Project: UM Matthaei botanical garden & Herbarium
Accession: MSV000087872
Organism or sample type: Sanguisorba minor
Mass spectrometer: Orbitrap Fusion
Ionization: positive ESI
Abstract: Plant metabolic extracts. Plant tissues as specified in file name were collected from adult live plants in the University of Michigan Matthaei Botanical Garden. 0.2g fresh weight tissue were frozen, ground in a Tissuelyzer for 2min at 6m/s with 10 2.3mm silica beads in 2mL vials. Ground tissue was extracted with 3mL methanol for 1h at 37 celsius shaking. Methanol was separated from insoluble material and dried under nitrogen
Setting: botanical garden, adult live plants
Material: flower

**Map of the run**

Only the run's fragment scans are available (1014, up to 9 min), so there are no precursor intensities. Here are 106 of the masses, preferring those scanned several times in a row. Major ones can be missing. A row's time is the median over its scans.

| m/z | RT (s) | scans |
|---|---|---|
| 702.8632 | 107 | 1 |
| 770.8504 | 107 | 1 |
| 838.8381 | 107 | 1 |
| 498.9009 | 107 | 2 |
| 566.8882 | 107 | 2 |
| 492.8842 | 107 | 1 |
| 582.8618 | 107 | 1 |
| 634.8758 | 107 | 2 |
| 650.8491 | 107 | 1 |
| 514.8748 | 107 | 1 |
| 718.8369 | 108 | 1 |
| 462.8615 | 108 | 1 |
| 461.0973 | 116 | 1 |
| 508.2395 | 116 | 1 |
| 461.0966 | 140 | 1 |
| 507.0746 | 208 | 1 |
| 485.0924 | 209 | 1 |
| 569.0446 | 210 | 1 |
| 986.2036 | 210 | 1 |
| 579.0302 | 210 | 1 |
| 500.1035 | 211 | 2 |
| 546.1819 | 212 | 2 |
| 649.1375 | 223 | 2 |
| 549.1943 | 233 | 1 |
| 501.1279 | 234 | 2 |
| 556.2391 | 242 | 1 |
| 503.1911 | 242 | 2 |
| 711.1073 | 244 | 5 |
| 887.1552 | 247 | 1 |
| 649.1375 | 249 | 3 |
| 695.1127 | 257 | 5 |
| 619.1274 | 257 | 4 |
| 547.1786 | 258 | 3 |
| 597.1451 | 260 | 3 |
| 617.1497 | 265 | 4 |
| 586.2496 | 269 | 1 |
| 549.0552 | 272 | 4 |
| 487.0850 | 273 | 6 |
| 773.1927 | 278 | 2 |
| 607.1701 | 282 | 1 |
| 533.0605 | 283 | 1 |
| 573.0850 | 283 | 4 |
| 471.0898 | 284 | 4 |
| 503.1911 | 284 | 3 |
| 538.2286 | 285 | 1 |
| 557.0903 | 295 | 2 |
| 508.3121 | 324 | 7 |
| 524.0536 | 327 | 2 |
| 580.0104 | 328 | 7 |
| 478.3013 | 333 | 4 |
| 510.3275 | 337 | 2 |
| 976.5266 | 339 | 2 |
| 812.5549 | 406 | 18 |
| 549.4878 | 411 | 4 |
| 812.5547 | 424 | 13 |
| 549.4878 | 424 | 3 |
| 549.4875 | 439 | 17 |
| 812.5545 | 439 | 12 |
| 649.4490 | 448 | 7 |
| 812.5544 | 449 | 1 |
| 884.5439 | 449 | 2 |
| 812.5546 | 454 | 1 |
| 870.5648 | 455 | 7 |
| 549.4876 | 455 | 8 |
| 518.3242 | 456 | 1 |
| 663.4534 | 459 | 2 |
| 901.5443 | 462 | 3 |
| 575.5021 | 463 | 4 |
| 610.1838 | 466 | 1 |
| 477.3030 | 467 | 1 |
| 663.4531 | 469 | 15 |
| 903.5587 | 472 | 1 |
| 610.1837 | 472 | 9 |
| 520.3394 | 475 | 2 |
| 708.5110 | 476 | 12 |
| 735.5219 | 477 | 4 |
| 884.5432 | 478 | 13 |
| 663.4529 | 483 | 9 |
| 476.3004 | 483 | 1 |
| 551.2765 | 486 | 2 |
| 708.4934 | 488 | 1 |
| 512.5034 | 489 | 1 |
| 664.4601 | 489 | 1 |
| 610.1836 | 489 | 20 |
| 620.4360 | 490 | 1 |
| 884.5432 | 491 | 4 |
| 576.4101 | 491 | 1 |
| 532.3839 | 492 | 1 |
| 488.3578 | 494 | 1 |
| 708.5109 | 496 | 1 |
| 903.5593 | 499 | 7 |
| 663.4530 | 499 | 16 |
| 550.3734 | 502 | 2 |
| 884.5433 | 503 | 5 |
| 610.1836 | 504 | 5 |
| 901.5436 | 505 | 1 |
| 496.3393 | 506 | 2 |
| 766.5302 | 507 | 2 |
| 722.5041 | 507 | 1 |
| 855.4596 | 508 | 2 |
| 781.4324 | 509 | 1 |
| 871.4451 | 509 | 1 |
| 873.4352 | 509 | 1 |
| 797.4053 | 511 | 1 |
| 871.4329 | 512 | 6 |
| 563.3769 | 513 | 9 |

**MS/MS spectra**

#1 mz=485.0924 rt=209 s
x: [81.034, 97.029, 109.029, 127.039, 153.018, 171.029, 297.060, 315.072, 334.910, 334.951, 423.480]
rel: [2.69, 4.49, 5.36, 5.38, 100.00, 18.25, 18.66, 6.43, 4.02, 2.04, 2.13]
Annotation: Neutral formula C20H20O14 ([M+H]+); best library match [3,4,5-trihydroxy-6-(3,4,5-trihydroxybenzoyl)oxyoxan-2-yl]methyl 3,4,5-trihydroxybenzoate, SMILES O=C(OCC1OC(OC(=O)c2cc(O)c(O)c(O)c2)C(O)C(O)C1O)c1cc(O)c(O)c(O)c1. A positional isomer or stereoisomer could give the same spectrum.
Fragment ions:
315.072 C13H15O9+
297.060 C13H13O8+
171.029 C7H7O5+
153.018 C7H5O4+
127.039 C6H7O3+
109.029 C6H5O2+
97.029 C5H5O2+
81.034 C5H5O+

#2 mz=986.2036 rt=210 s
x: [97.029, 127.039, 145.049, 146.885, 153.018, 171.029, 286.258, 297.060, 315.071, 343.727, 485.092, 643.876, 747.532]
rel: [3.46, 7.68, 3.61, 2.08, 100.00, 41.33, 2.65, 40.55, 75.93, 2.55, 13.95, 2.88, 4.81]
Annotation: Comes out with scan 1, and the two masses fit one molecule, C20H20O14, as [M+H]+ there and [2M+NH4]+ here. From this scan alone: [2M+NH4]+ of C20H20O14; probably O=C(OCC1OC(OC(=O)c2cc(O)c(O)c(O)c2)C(O)C(O)C1O)c1cc(O)c(O)c(O)c1 or a near isomer. This ion alone may not settle the call. (p = 0.77).
Fragment ions:
485.092 C20H21O14+
315.071 C13H15O9+
297.060 C13H13O8+
171.029 C7H7O5+
153.018 C7H5O4+
127.039 C6H7O3+

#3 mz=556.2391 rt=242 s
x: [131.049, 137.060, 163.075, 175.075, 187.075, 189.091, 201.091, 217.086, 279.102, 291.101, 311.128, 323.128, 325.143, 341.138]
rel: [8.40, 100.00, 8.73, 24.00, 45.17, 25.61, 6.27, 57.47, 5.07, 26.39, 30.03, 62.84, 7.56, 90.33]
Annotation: [M+NH4]+ of C26H34O12: COc1cc(C(O)C2COC(c3ccc(OC4OC(CO)C(O)C(O)C4O)c(OC)c3)C2CO)ccc1O, or an isomer much like it. (p = 0.93).
Fragment ions:
291.101 C19H15O3+
279.102 C18H15O3+
217.086 C13H13O3+
201.091 C13H13O2+
189.091 C12H13O2+
187.075 C12H11O2+
175.075 C11H11O2+
163.075 C10H11O2+
137.060 C8H9O2+
131.049 C9H7O+
Chance of each structure for C26H34O12 [M+NH4]+:
olivil 4-O-glucopyranoside, COc1cc(CC2(O)COC(c3ccc(OC4OC(CO)C(O)C(O)C4O)c(OC)c3)C2CO)ccc1O, p=0.08
COc1cc(C(O)C2COC(c3ccc(OC4OC(CO)C(O)C(O)C4O)c(OC)c3)C2CO)ccc1O, p=0.08
Olivil 4'-O-glucoside, COc1cc(C2OCC(O)(Cc3ccc(OC4OC(CO)C(O)C(O)C4O)c(OC)c3)C2CO)ccc1O, p=0.06
COc1cc2c(cc1O)CC(O)(CO)C(CO)C2c1ccc(OC2OC(CO)C(O)C(O)C2O)c(OC)c1, p=0.05
Tanegoside (Not validated), COc1cc(C2OCC(C(OC3OC(CO)C(O)C(O)C3O)c3ccc(O)c(OC)c3)C2CO)ccc1O, p=0.04
not listed, p=0.69

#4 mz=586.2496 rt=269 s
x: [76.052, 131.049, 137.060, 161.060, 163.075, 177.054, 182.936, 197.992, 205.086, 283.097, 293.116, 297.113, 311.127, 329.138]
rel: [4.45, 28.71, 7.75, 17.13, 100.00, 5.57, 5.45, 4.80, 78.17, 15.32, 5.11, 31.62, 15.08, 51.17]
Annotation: [M+NH4]+ of C27H36O13; a weak lead is COc1cc(C=CCO)ccc1OC(CO)C(OC1OC(CO)C(O)C(O)C1O)c1cc(OC)c(O)c(OC)c1 or something close to it. (p = 0.51).
Fragment ions:
329.138 C19H21O5+
311.127 C19H19O4+
297.113 C18H17O4+
293.116 C19H17O3+
283.097 C17H15O4+
205.086 C12H13O3+
177.054 C10H9O3+
163.075 C10H11O2+
161.060 C10H9O2+
137.060 C8H9O2+
131.049 C9H7O+
Chance of each structure for C27H36O13 [M+NH4]+:
COc1cc(C=CCO)ccc1OC(CO)C(OC1OC(CO)C(O)C(O)C1O)c1cc(OC)c(O)c(OC)c1, p=0.32
COc1cc(C=CCO)ccc1OC(CO)C(O)c1cc(OC)c(OC2OC(CO)C(O)C(O)C2O)c(OC)c1, p=0.07
not listed, p=0.61

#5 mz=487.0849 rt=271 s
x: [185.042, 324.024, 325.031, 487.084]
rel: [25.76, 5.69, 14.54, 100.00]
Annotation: [M+Na]+ of C21H20O12; a weak lead is Hyperoside, O=c1c(OC2OC(CO)C(O)C(O)C2O)c(-c2ccc(O)c(O)c2)oc2cc(O)cc(O)c12 or something close to it. (p = 0.65). Likely class: Flavonoids.
Fragment ions:
487.084 C21H20NaO12+ (precursor)
325.031 C15H10NaO7+
324.024 C15H9NaO7+•
185.042 C6H10NaO5+

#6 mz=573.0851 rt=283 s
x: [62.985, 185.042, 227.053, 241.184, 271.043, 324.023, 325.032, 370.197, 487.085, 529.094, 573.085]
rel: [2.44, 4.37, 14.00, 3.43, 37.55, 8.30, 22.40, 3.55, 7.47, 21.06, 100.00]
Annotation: [M+Na]+ of C24H22O15. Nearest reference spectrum Quercetin 3-O-malonylglucoside, O=C(O)CC(=O)OCC1OC(Oc2c(-c3ccc(O)c(O)c3)oc3cc(O)cc(O)c3c2=O)C(O)C(O)C1O; the fit is partial, so an isomer is as likely.
Fragment ions:
573.085 C24H22NaO15+ (precursor)
529.094 C23H22NaO13+ loss of CO2
487.085 C21H20NaO12+ loss of C3H2O3
325.032 C15H10NaO7+
324.023 C15H9NaO7+•
271.043 C9H12NaO8+
227.053 C8H12NaO6+
185.042 C6H10NaO5+

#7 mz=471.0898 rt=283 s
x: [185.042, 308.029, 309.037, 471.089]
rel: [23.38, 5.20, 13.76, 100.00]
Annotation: [M+Na]+ of C21H20O11; probably Kaempferol-3-O-glucoside, O=c1c(OC2OC(CO)C(O)C(O)C2O)c(-c2ccc(O)cc2)oc2cc(O)cc(O)c12 or a near isomer. (p = 0.82).
Fragment ions:
471.089 C21H20NaO11+ (precursor)
309.037 C15H10NaO6+
308.029 C15H9NaO6+•
185.042 C6H10NaO5+

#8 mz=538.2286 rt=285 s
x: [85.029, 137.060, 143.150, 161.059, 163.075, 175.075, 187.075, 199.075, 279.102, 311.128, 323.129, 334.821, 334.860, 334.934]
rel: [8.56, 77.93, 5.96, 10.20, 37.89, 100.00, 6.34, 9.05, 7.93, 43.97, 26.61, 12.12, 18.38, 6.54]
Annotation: [M+NH4]+ of C26H32O11; a weak lead is COc1cc(C2Oc3c(OC)cc(C=CCO)cc3C2COC2OC(CO)C(O)C(O)C2O)ccc1O or something close to it. (p = 0.51).
Fragment ions:
311.128 C19H19O4+
279.102 C18H15O3+
199.075 C13H11O2+
187.075 C12H11O2+
175.075 C11H11O2+
163.075 C10H11O2+
161.059 C10H9O2+
137.060 C8H9O2+
85.029 C4H5O2+

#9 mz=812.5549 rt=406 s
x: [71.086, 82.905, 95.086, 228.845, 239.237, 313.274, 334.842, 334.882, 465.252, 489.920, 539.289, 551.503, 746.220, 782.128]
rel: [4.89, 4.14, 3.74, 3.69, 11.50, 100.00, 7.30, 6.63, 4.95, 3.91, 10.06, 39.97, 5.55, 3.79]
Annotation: sulfoquinovosyldiacylglycerol; SQDG 16:0_16:0; C41H78O12S; [M+NH4]+.
Fragment ions:
551.503 C35H67O4+
539.289 C25H47O10S+
465.252 C22H41O8S+
313.274 C19H37O3+
239.237 C16H31O+
71.086 C5H11+

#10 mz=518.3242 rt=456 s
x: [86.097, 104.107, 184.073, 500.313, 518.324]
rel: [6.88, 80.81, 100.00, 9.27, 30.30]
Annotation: [M+H]+ of LPC 18:3, C26H48NO7P (rule-based lipid annotation). Double-bond position and branching are not determined.
Fragment ions:
518.324 C26H49NO7P+ (precursor)
500.313 C26H47NO6P+ loss of H2O
184.073 C5H15NO4P+
104.107 C5H14NO+
86.097 C5H12N+

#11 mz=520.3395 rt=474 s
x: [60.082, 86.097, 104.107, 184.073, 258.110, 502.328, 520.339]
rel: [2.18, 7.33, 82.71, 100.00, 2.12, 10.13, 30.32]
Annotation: LPC 18:2, C26H50NO7P, [M+H]+; lysophosphatidylcholine by its class-specific fragments. The chain is known only by its carbons and double bonds.
Fragment ions:
520.339 C26H51NO7P+ (precursor)
502.328 C26H49NO6P+ loss of H2O
184.073 C5H15NO4P+
104.107 C5H14NO+
86.097 C5H12N+

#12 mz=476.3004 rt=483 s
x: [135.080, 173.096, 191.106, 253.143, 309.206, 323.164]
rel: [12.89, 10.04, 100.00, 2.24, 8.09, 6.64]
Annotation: [M+NH4]+ of C27H38O6, probably CCCCOCCOCC(O)COc1ccc(C(C)(C)c2ccc(OCC3CO3)cc2)cc1. (p = 0.78).
Fragment ions:
309.206 C18H29O4+ (piece *C(C)(C)c1ccc(OCC(O)COCCOCCCC)cc1)
191.106 C12H15O2+ (piece *C(C)(C)c1ccc(OCC2CO2)cc1)
173.096 C12H13O+
135.080 C9H11O+
Chance of each structure for C27H38O6 [M+NH4]+:
CCCCOCCOCC(O)COc1ccc(C(C)(C)c2ccc(OCC3CO3)cc2)cc1, p=0.78
not listed, p=0.22

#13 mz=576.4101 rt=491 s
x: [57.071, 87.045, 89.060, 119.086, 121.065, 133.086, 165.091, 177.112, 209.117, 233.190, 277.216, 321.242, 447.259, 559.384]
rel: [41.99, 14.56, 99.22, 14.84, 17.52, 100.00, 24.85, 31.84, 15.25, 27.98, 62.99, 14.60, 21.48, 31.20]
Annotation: Tentatively Anapoe-X-114, CC(C)(C)CC(C)(C)c1ccc(OCCOCCOCCOCCOCCOCCOCCOCCO)cc1 (C30H54O9, [M+NH4]+). (p = 0.54).
Fragment ions:
559.384 C30H55O9+ loss of NH3
447.259 C22H39O9+
277.216 C18H29O2+
233.190 C16H25O+
209.117 C12H17O3+
177.112 C8H17O4+
165.091 C10H13O2+
133.086 C6H13O3+
121.065 C8H9O+
119.086 C9H11+
89.060 C4H9O2+
87.045 C4H7O2+
57.071 C4H9+
Chance of each structure for C30H54O9 [M+NH4]+:
Anapoe-X-114, CC(C)(C)CC(C)(C)c1ccc(OCCOCCOCCOCCOCCOCCOCCOCCO)cc1, p=0.54
CCCCCCCCc1ccc(OCCOCCOCCOCCOCCOCCOCCOCCO)cc1, p=0.11
not listed, p=0.35

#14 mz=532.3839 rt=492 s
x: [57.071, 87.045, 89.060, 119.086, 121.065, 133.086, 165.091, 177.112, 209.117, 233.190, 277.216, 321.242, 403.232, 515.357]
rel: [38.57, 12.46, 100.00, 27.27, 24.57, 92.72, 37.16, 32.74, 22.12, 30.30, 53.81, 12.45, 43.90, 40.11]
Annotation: [M+NH4]+ of C28H50O8, probably CC(C)(C)CC(C)(C)c1ccc(OCCOCCOCCOCCOCCOCCOCCO)cc1. (p = 0.79).
Fragment ions:
515.357 C28H51O8+ loss of NH3
403.232 C20H35O8+ (piece *c1ccc(OCCOCCOCCOCCOCCOCCOCCO)cc1)
277.216 C18H29O2+ (piece *CCOCCOc1ccc(C(C)(C)CC(C)(C)C)cc1)
233.190 C16H25O+ (piece *CCOc1ccc(C(C)(C)CC(C)(C)C)cc1)
209.117 C12H17O3+
165.091 C10H13O2+
121.065 C8H9O+
119.086 C9H11+
87.045 C4H7O2+
57.071 C4H9+ (piece *C(C)(C)C)
Chance of each structure for C28H50O8 [M+NH4]+:
CC(C)(C)CC(C)(C)c1ccc(OCCOCCOCCOCCOCCOCCOCCO)cc1, p=0.79
not listed, p=0.21

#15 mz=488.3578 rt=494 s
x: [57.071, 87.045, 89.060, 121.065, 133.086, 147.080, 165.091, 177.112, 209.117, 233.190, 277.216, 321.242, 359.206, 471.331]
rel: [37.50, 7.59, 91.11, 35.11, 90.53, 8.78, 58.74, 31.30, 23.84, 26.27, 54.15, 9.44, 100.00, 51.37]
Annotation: [M+NH4]+ of C26H46O7, probably CC(C)(C)CC(C)(C)c1ccc(OCCOCCOCCOCCOCCOCCO)cc1. (p = 0.78). Likely class: Benzene and substituted derivatives.
Fragment ions:
471.331 C26H47O7+ loss of NH3
359.206 C18H31O7+ (piece *c1ccc(OCCOCCOCCOCCOCCOCCO)cc1)
233.190 C16H25O+ (piece *CCOc1ccc(C(C)(C)CC(C)(C)C)cc1)
209.117 C12H17O3+
165.091 C10H13O2+
147.080 C10H11O+
121.065 C8H9O+
87.045 C4H7O2+
57.071 C4H9+ (piece *C(C)(C)C)
Chance of each structure for C26H46O7 [M+NH4]+:
CC(C)(C)CC(C)(C)c1ccc(OCCOCCOCCOCCOCCOCCO)cc1, p=0.78
not listed, p=0.22

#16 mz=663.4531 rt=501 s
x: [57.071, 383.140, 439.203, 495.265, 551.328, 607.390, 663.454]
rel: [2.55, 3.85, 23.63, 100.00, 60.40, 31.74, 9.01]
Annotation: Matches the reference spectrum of Tris(2,4-di-tert-butylphenyl)phosphate. Formula C42H63O4P, ion [M+H]+, structure CC(C)(C)c1ccc(OP(=O)(Oc2ccc(C(C)(C)C)cc2C(C)(C)C)Oc2ccc(C(C)(C)C)cc2C(C)(C)C)c(C(C)(C)C)c1.
Fragment ions:
663.454 C42H64O4P+ (precursor)
607.390 C38H56O4P+ loss of C4H8
551.328 C34H48O4P+
495.265 C30H40O4P+
439.203 C26H32O4P+
383.140 C22H24O4P+

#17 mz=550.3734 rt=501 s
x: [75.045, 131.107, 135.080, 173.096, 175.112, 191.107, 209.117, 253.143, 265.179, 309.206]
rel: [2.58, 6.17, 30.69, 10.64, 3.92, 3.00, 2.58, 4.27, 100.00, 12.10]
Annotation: Tentatively CCCCOCCOCC(O)COc1ccc(C(C)(C)c2ccc(OCC(O)COCCCC)cc2)cc1 (C31H48O7, [M+NH4]+). (p = 0.65).
Fragment ions:
309.206 C18H29O4+
265.179 C16H25O3+
253.143 C14H21O4+
173.096 C12H13O+
135.080 C9H11O+
131.107 C7H15O2+
Chance of each structure for C31H48O7 [M+NH4]+:
CCCCOCCOCC(O)COc1ccc(C(C)(C)c2ccc(OCC(O)COCCCC)cc2)cc1, p=0.65
CC(C)COCCOCC(O)COc1ccc(C(C)(C)c2ccc(OCC(O)COCC(C)C)cc2)cc1 (in silico), p=0.03
not listed, p=0.32

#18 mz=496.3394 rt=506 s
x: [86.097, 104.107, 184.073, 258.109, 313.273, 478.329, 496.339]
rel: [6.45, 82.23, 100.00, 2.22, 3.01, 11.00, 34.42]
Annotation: [M+H]+ of LPC 16:0, C24H50NO7P (rule-based lipid annotation).
Fragment ions:
496.339 C24H51NO7P+ (precursor)
478.329 C24H49NO6P+ loss of H2O
184.073 C5H15NO4P+
104.107 C5H14NO+
86.097 C5H12N+

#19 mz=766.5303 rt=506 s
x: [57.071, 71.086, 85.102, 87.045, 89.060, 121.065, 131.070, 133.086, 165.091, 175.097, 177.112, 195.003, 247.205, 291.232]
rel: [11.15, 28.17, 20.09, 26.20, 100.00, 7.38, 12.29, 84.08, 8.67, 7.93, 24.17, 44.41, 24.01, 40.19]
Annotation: [M+NH4]+ of C39H72O13; a weak lead is CCCCCCCCCc1ccc(OCCOCCOCCOCCOCCOCCOCCOCCOCCOCCOCCOCCO)cc1 or something close to it. (p = 0.52).
Fragment ions:
291.232 C19H31O2+
247.205 C17H27O+
177.112 C8H17O4+
175.097 C8H15O4+
165.091 C10H13O2+
133.086 C6H13O3+
131.070 C6H11O3+
121.065 C8H9O+
89.060 C4H9O2+
87.045 C4H7O2+
85.102 C6H13+
71.086 C5H11+
57.071 C4H9+
Chance of each structure for C39H72O13 [M+NH4]+:
CCCCCCCCCc1ccc(OCCOCCOCCOCCOCCOCCOCCOCCOCCOCCOCCOCCO)cc1, p=0.33
CCCCCCC(C)(C)c1ccc(OCCOCCOCCOCCOCCOCCOCCOCCOCCOCCOCCOCCO)cc1, p=0.04
not listed, p=0.63

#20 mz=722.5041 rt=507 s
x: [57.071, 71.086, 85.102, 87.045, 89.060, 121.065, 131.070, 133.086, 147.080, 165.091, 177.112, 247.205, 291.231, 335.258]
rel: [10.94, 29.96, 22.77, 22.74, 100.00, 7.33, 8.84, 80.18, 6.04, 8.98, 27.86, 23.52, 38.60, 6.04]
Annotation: [M+NH4]+ of C37H68O12; a weak lead is CCCCCCCCCc1ccc(OCCOCCOCCOCCOCCOCCOCCOCCOCCOCCOCCO)cc1 or something close to it. (p = 0.53). Likely class: Phenol ethers.
Fragment ions:
335.258 C21H35O3+
291.231 C19H31O2+
247.205 C17H27O+
177.112 C8H17O4+
165.091 C10H13O2+
147.080 C10H11O+
133.086 C6H13O3+
131.070 C6H11O3+
121.065 C8H9O+
89.060 C4H9O2+
87.045 C4H7O2+
85.102 C6H13+
71.086 C5H11+
57.071 C4H9+
Chance of each structure for C37H68O12 [M+NH4]+:
CCCCCCCCCc1ccc(OCCOCCOCCOCCOCCOCCOCCOCCOCCOCCOCCO)cc1, p=0.37
CCCCCCC(C)(C)c1ccc(OCCOCCOCCOCCOCCOCCOCCOCCOCCOCCOCCO)cc1, p=0.11
CCC(C)CCC(CC)c1ccc(OCCOCCOCCOCCOCCOCCOCCOCCOCCOCCOCCO)cc1, p=0.06
not listed, p=0.46

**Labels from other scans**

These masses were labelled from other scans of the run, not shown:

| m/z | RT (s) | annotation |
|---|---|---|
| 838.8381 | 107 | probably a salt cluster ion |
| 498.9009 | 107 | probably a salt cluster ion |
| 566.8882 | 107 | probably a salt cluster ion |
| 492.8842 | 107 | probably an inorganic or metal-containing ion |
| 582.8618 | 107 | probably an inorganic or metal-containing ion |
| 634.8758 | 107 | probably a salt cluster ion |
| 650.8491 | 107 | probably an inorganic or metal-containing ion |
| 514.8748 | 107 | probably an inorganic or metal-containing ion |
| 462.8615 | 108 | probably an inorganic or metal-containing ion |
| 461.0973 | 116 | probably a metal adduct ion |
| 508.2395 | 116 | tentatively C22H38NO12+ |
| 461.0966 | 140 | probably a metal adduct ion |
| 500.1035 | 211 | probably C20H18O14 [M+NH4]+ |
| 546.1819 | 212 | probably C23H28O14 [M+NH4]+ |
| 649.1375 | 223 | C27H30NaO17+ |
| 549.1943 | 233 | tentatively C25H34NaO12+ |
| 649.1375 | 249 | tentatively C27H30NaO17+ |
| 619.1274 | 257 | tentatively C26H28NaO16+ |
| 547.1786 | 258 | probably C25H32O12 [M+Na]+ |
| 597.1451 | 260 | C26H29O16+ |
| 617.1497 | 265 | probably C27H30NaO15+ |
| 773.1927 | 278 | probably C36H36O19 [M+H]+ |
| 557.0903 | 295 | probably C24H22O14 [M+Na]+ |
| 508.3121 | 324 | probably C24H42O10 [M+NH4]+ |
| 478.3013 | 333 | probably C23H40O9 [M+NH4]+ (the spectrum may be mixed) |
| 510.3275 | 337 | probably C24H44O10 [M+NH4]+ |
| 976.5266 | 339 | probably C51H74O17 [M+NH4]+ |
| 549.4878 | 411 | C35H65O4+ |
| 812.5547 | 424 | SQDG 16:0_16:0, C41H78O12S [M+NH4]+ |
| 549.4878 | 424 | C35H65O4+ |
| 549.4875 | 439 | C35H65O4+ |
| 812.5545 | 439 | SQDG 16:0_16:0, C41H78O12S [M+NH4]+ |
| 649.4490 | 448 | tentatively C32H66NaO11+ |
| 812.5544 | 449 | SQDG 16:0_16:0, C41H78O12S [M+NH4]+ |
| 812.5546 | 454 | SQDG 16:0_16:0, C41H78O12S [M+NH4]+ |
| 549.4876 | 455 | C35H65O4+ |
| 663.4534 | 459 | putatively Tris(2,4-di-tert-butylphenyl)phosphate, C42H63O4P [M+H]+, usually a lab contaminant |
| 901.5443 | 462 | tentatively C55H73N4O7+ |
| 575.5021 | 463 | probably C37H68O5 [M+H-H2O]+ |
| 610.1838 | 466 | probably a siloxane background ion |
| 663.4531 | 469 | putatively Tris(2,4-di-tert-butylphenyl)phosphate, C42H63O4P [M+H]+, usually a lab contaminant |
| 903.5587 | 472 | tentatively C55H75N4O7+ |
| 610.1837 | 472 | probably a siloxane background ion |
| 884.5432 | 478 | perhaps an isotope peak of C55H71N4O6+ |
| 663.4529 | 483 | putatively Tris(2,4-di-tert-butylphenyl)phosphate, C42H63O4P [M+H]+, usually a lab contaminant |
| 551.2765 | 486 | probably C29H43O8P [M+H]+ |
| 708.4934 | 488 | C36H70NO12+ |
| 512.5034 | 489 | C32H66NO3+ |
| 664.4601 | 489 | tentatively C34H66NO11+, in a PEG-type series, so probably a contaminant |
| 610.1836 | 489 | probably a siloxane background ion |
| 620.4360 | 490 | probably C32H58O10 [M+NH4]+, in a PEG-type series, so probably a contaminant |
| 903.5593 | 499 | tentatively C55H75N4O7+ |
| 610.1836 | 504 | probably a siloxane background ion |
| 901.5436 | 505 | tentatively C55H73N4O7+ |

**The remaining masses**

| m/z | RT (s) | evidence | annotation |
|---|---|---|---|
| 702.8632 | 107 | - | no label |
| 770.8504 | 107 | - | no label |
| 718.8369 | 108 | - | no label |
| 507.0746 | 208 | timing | probably [M+Na]+ of the molecule that gives 485.0924 (C20H20O14) |
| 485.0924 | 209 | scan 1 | putatively [3,4,5-trihydroxy-6-(3,4,5-trihydroxybenzoyl)oxyoxan-2-yl]methyl 3,4,5-trihydroxybenzoate or an isomer, C20H20O14 [M+H]+ |
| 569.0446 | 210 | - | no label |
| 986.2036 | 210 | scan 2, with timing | likely O=C(OCC1OC(OC(=O)c2cc(O)c(O)c(O)c2)C(O)C(O)C1O)c1cc(O)c(O)c(O)c1 or an isomer, C20H20O14 [2M+NH4]+, though it may just be [2M+NH4]+ of the molecule that gives 485.0924 (C20H20O14) |
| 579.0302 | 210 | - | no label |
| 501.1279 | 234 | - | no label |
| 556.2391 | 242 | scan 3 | COc1cc(C(O)C2COC(c3ccc(OC4OC(CO)C(O)C(O)C4O)c(OC)c3)C2CO)ccc1O or an isomer, C26H34O12 [M+NH4]+ |
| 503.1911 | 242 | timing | probably [M+H-2H2O]+ of the molecule that gives 556.2391 (C26H34O12) |
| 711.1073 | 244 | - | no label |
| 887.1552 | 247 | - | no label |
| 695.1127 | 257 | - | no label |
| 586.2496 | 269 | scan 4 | tentatively COc1cc(C=CCO)ccc1OC(CO)C(OC1OC(CO)C(O)C(O)C1O)c1cc(OC)c(O)c(OC)c1 or an isomer, C27H36O13 [M+NH4]+ |
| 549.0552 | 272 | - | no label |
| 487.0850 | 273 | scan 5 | tentatively Hyperoside or an isomer, C21H20O12 [M+Na]+ |
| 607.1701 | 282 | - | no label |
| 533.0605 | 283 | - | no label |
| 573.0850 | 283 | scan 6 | tentatively Quercetin 3-O-malonylglucoside or an isomer, C24H22O15 [M+Na]+ |
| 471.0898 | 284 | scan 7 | likely Kaempferol-3-O-glucoside or an isomer, C21H20O11 [M+Na]+ |
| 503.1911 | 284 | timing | probably [M+H-H2O]+ of the molecule that gives 538.2286 (C26H32O11) |
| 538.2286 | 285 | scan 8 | tentatively COc1cc(C2Oc3c(OC)cc(C=CCO)cc3C2COC2OC(CO)C(O)C(O)C2O)ccc1O or an isomer, C26H32O11 [M+NH4]+ |
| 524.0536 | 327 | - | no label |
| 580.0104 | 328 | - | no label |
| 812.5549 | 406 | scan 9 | SQDG 16:0_16:0, C41H78O12S [M+NH4]+ |
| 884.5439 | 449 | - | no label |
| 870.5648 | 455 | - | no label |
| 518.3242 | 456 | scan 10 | LPC 18:3, C26H48NO7P [M+H]+ |
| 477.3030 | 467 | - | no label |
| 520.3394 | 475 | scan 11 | LPC 18:2, C26H50NO7P [M+H]+ |
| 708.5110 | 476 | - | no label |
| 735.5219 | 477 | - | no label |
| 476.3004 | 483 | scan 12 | likely CCCCOCCOCC(O)COc1ccc(C(C)(C)c2ccc(OCC3CO3)cc2)cc1, C27H38O6 [M+NH4]+, usually a lab contaminant |
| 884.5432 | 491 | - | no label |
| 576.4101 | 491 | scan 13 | tentatively Anapoe-X-114, C30H54O9 [M+NH4]+, usually a lab contaminant |
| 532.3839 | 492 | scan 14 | likely CC(C)(C)CC(C)(C)c1ccc(OCCOCCOCCOCCOCCOCCOCCO)cc1, C28H50O8 [M+NH4]+, usually a lab contaminant |
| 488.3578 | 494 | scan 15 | likely CC(C)(C)CC(C)(C)c1ccc(OCCOCCOCCOCCOCCOCCO)cc1, C26H46O7 [M+NH4]+, usually a lab contaminant |
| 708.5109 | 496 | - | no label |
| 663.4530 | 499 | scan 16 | putatively Tris(2,4-di-tert-butylphenyl)phosphate, C42H63O4P [M+H]+, usually a lab contaminant |
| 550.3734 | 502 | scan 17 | tentatively CCCCOCCOCC(O)COc1ccc(C(C)(C)c2ccc(OCC(O)COCCCC)cc2)cc1, C31H48O7 [M+NH4]+, usually a lab contaminant |
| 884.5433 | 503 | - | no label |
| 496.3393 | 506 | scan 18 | LPC 16:0, C24H50NO7P [M+H]+ |
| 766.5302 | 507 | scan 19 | tentatively CCCCCCCCCc1ccc(OCCOCCOCCOCCOCCOCCOCCOCCOCCOCCOCCOCCO)cc1 or an isomer, C39H72O13 [M+NH4]+, usually a lab contaminant |
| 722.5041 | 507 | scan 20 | tentatively CCCCCCCCCc1ccc(OCCOCCOCCOCCOCCOCCOCCOCCOCCOCCOCCO)cc1 or an isomer, C37H68O12 [M+NH4]+, usually a lab contaminant |
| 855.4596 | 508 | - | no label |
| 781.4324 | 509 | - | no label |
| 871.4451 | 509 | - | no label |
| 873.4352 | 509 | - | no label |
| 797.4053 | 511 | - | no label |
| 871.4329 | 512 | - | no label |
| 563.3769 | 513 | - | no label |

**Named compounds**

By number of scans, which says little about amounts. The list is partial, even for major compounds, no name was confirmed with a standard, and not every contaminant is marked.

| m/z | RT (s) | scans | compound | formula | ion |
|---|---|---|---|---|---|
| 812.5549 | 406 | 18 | SQDG 16:0_16:0 | C41H78O12S | [M+NH4]+ |
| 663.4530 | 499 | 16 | putatively Tris(2,4-di-tert-butylphenyl)phosphate, usually a lab contaminant | C42H63O4P | [M+H]+ |
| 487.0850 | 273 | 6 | tentatively Hyperoside or an isomer | C21H20O12 | [M+Na]+ |
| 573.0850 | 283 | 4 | tentatively Quercetin 3-O-malonylglucoside or an isomer | C24H22O15 | [M+Na]+ |
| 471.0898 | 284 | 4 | likely Kaempferol-3-O-glucoside or an isomer | C21H20O11 | [M+Na]+ |
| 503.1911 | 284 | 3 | tentatively COc1cc(C2Oc3c(OC)cc(C=CCO)cc3C2COC2OC(CO)C(O)C(O)C2O)ccc1O or an isomer | C26H32O11 | probably [M+H-H2O]+ |
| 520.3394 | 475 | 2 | LPC 18:2 | C26H50NO7P | [M+H]+ |
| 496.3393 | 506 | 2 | LPC 16:0 | C24H50NO7P | [M+H]+ |
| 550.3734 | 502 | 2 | tentatively CCCCOCCOCC(O)COc1ccc(C(C)(C)c2ccc(OCC(O)COCCCC)cc2)cc1, usually a lab contaminant | C31H48O7 | [M+NH4]+ |
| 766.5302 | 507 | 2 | tentatively CCCCCCCCCc1ccc(OCCOCCOCCOCCOCCOCCOCCOCCOCCOCCOCCOCCO)cc1 or an isomer, usually a lab contaminant | C39H72O13 | [M+NH4]+ |
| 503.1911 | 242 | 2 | COc1cc(C(O)C2COC(c3ccc(OC4OC(CO)C(O)C(O)C4O)c(OC)c3)C2CO)ccc1O or an isomer | C26H34O12 | probably [M+H-2H2O]+ |
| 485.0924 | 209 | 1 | putatively [3,4,5-trihydroxy-6-(3,4,5-trihydroxybenzoyl)oxyoxan-2-yl]methyl 3,4,5-trihydroxybenzoate or an isomer | C20H20O14 | [M+H]+ |
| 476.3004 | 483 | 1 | likely CCCCOCCOCC(O)COc1ccc(C(C)(C)c2ccc(OCC3CO3)cc2)cc1, usually a lab contaminant | C27H38O6 | [M+NH4]+ |
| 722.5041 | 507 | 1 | tentatively CCCCCCCCCc1ccc(OCCOCCOCCOCCOCCOCCOCCOCCOCCOCCOCCO)cc1 or an isomer, usually a lab contaminant | C37H68O12 | [M+NH4]+ |
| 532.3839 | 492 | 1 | likely CC(C)(C)CC(C)(C)c1ccc(OCCOCCOCCOCCOCCOCCOCCO)cc1, usually a lab contaminant | C28H50O8 | [M+NH4]+ |
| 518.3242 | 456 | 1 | LPC 18:3 | C26H48NO7P | [M+H]+ |
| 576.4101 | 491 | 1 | tentatively Anapoe-X-114, usually a lab contaminant | C30H54O9 | [M+NH4]+ |
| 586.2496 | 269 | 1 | tentatively COc1cc(C=CCO)ccc1OC(CO)C(OC1OC(CO)C(O)C(O)C1O)c1cc(OC)c(O)c(OC)c1 or an isomer | C27H36O13 | [M+NH4]+ |
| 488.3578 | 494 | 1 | likely CC(C)(C)CC(C)(C)c1ccc(OCCOCCOCCOCCOCCOCCO)cc1, usually a lab contaminant | C26H46O7 | [M+NH4]+ |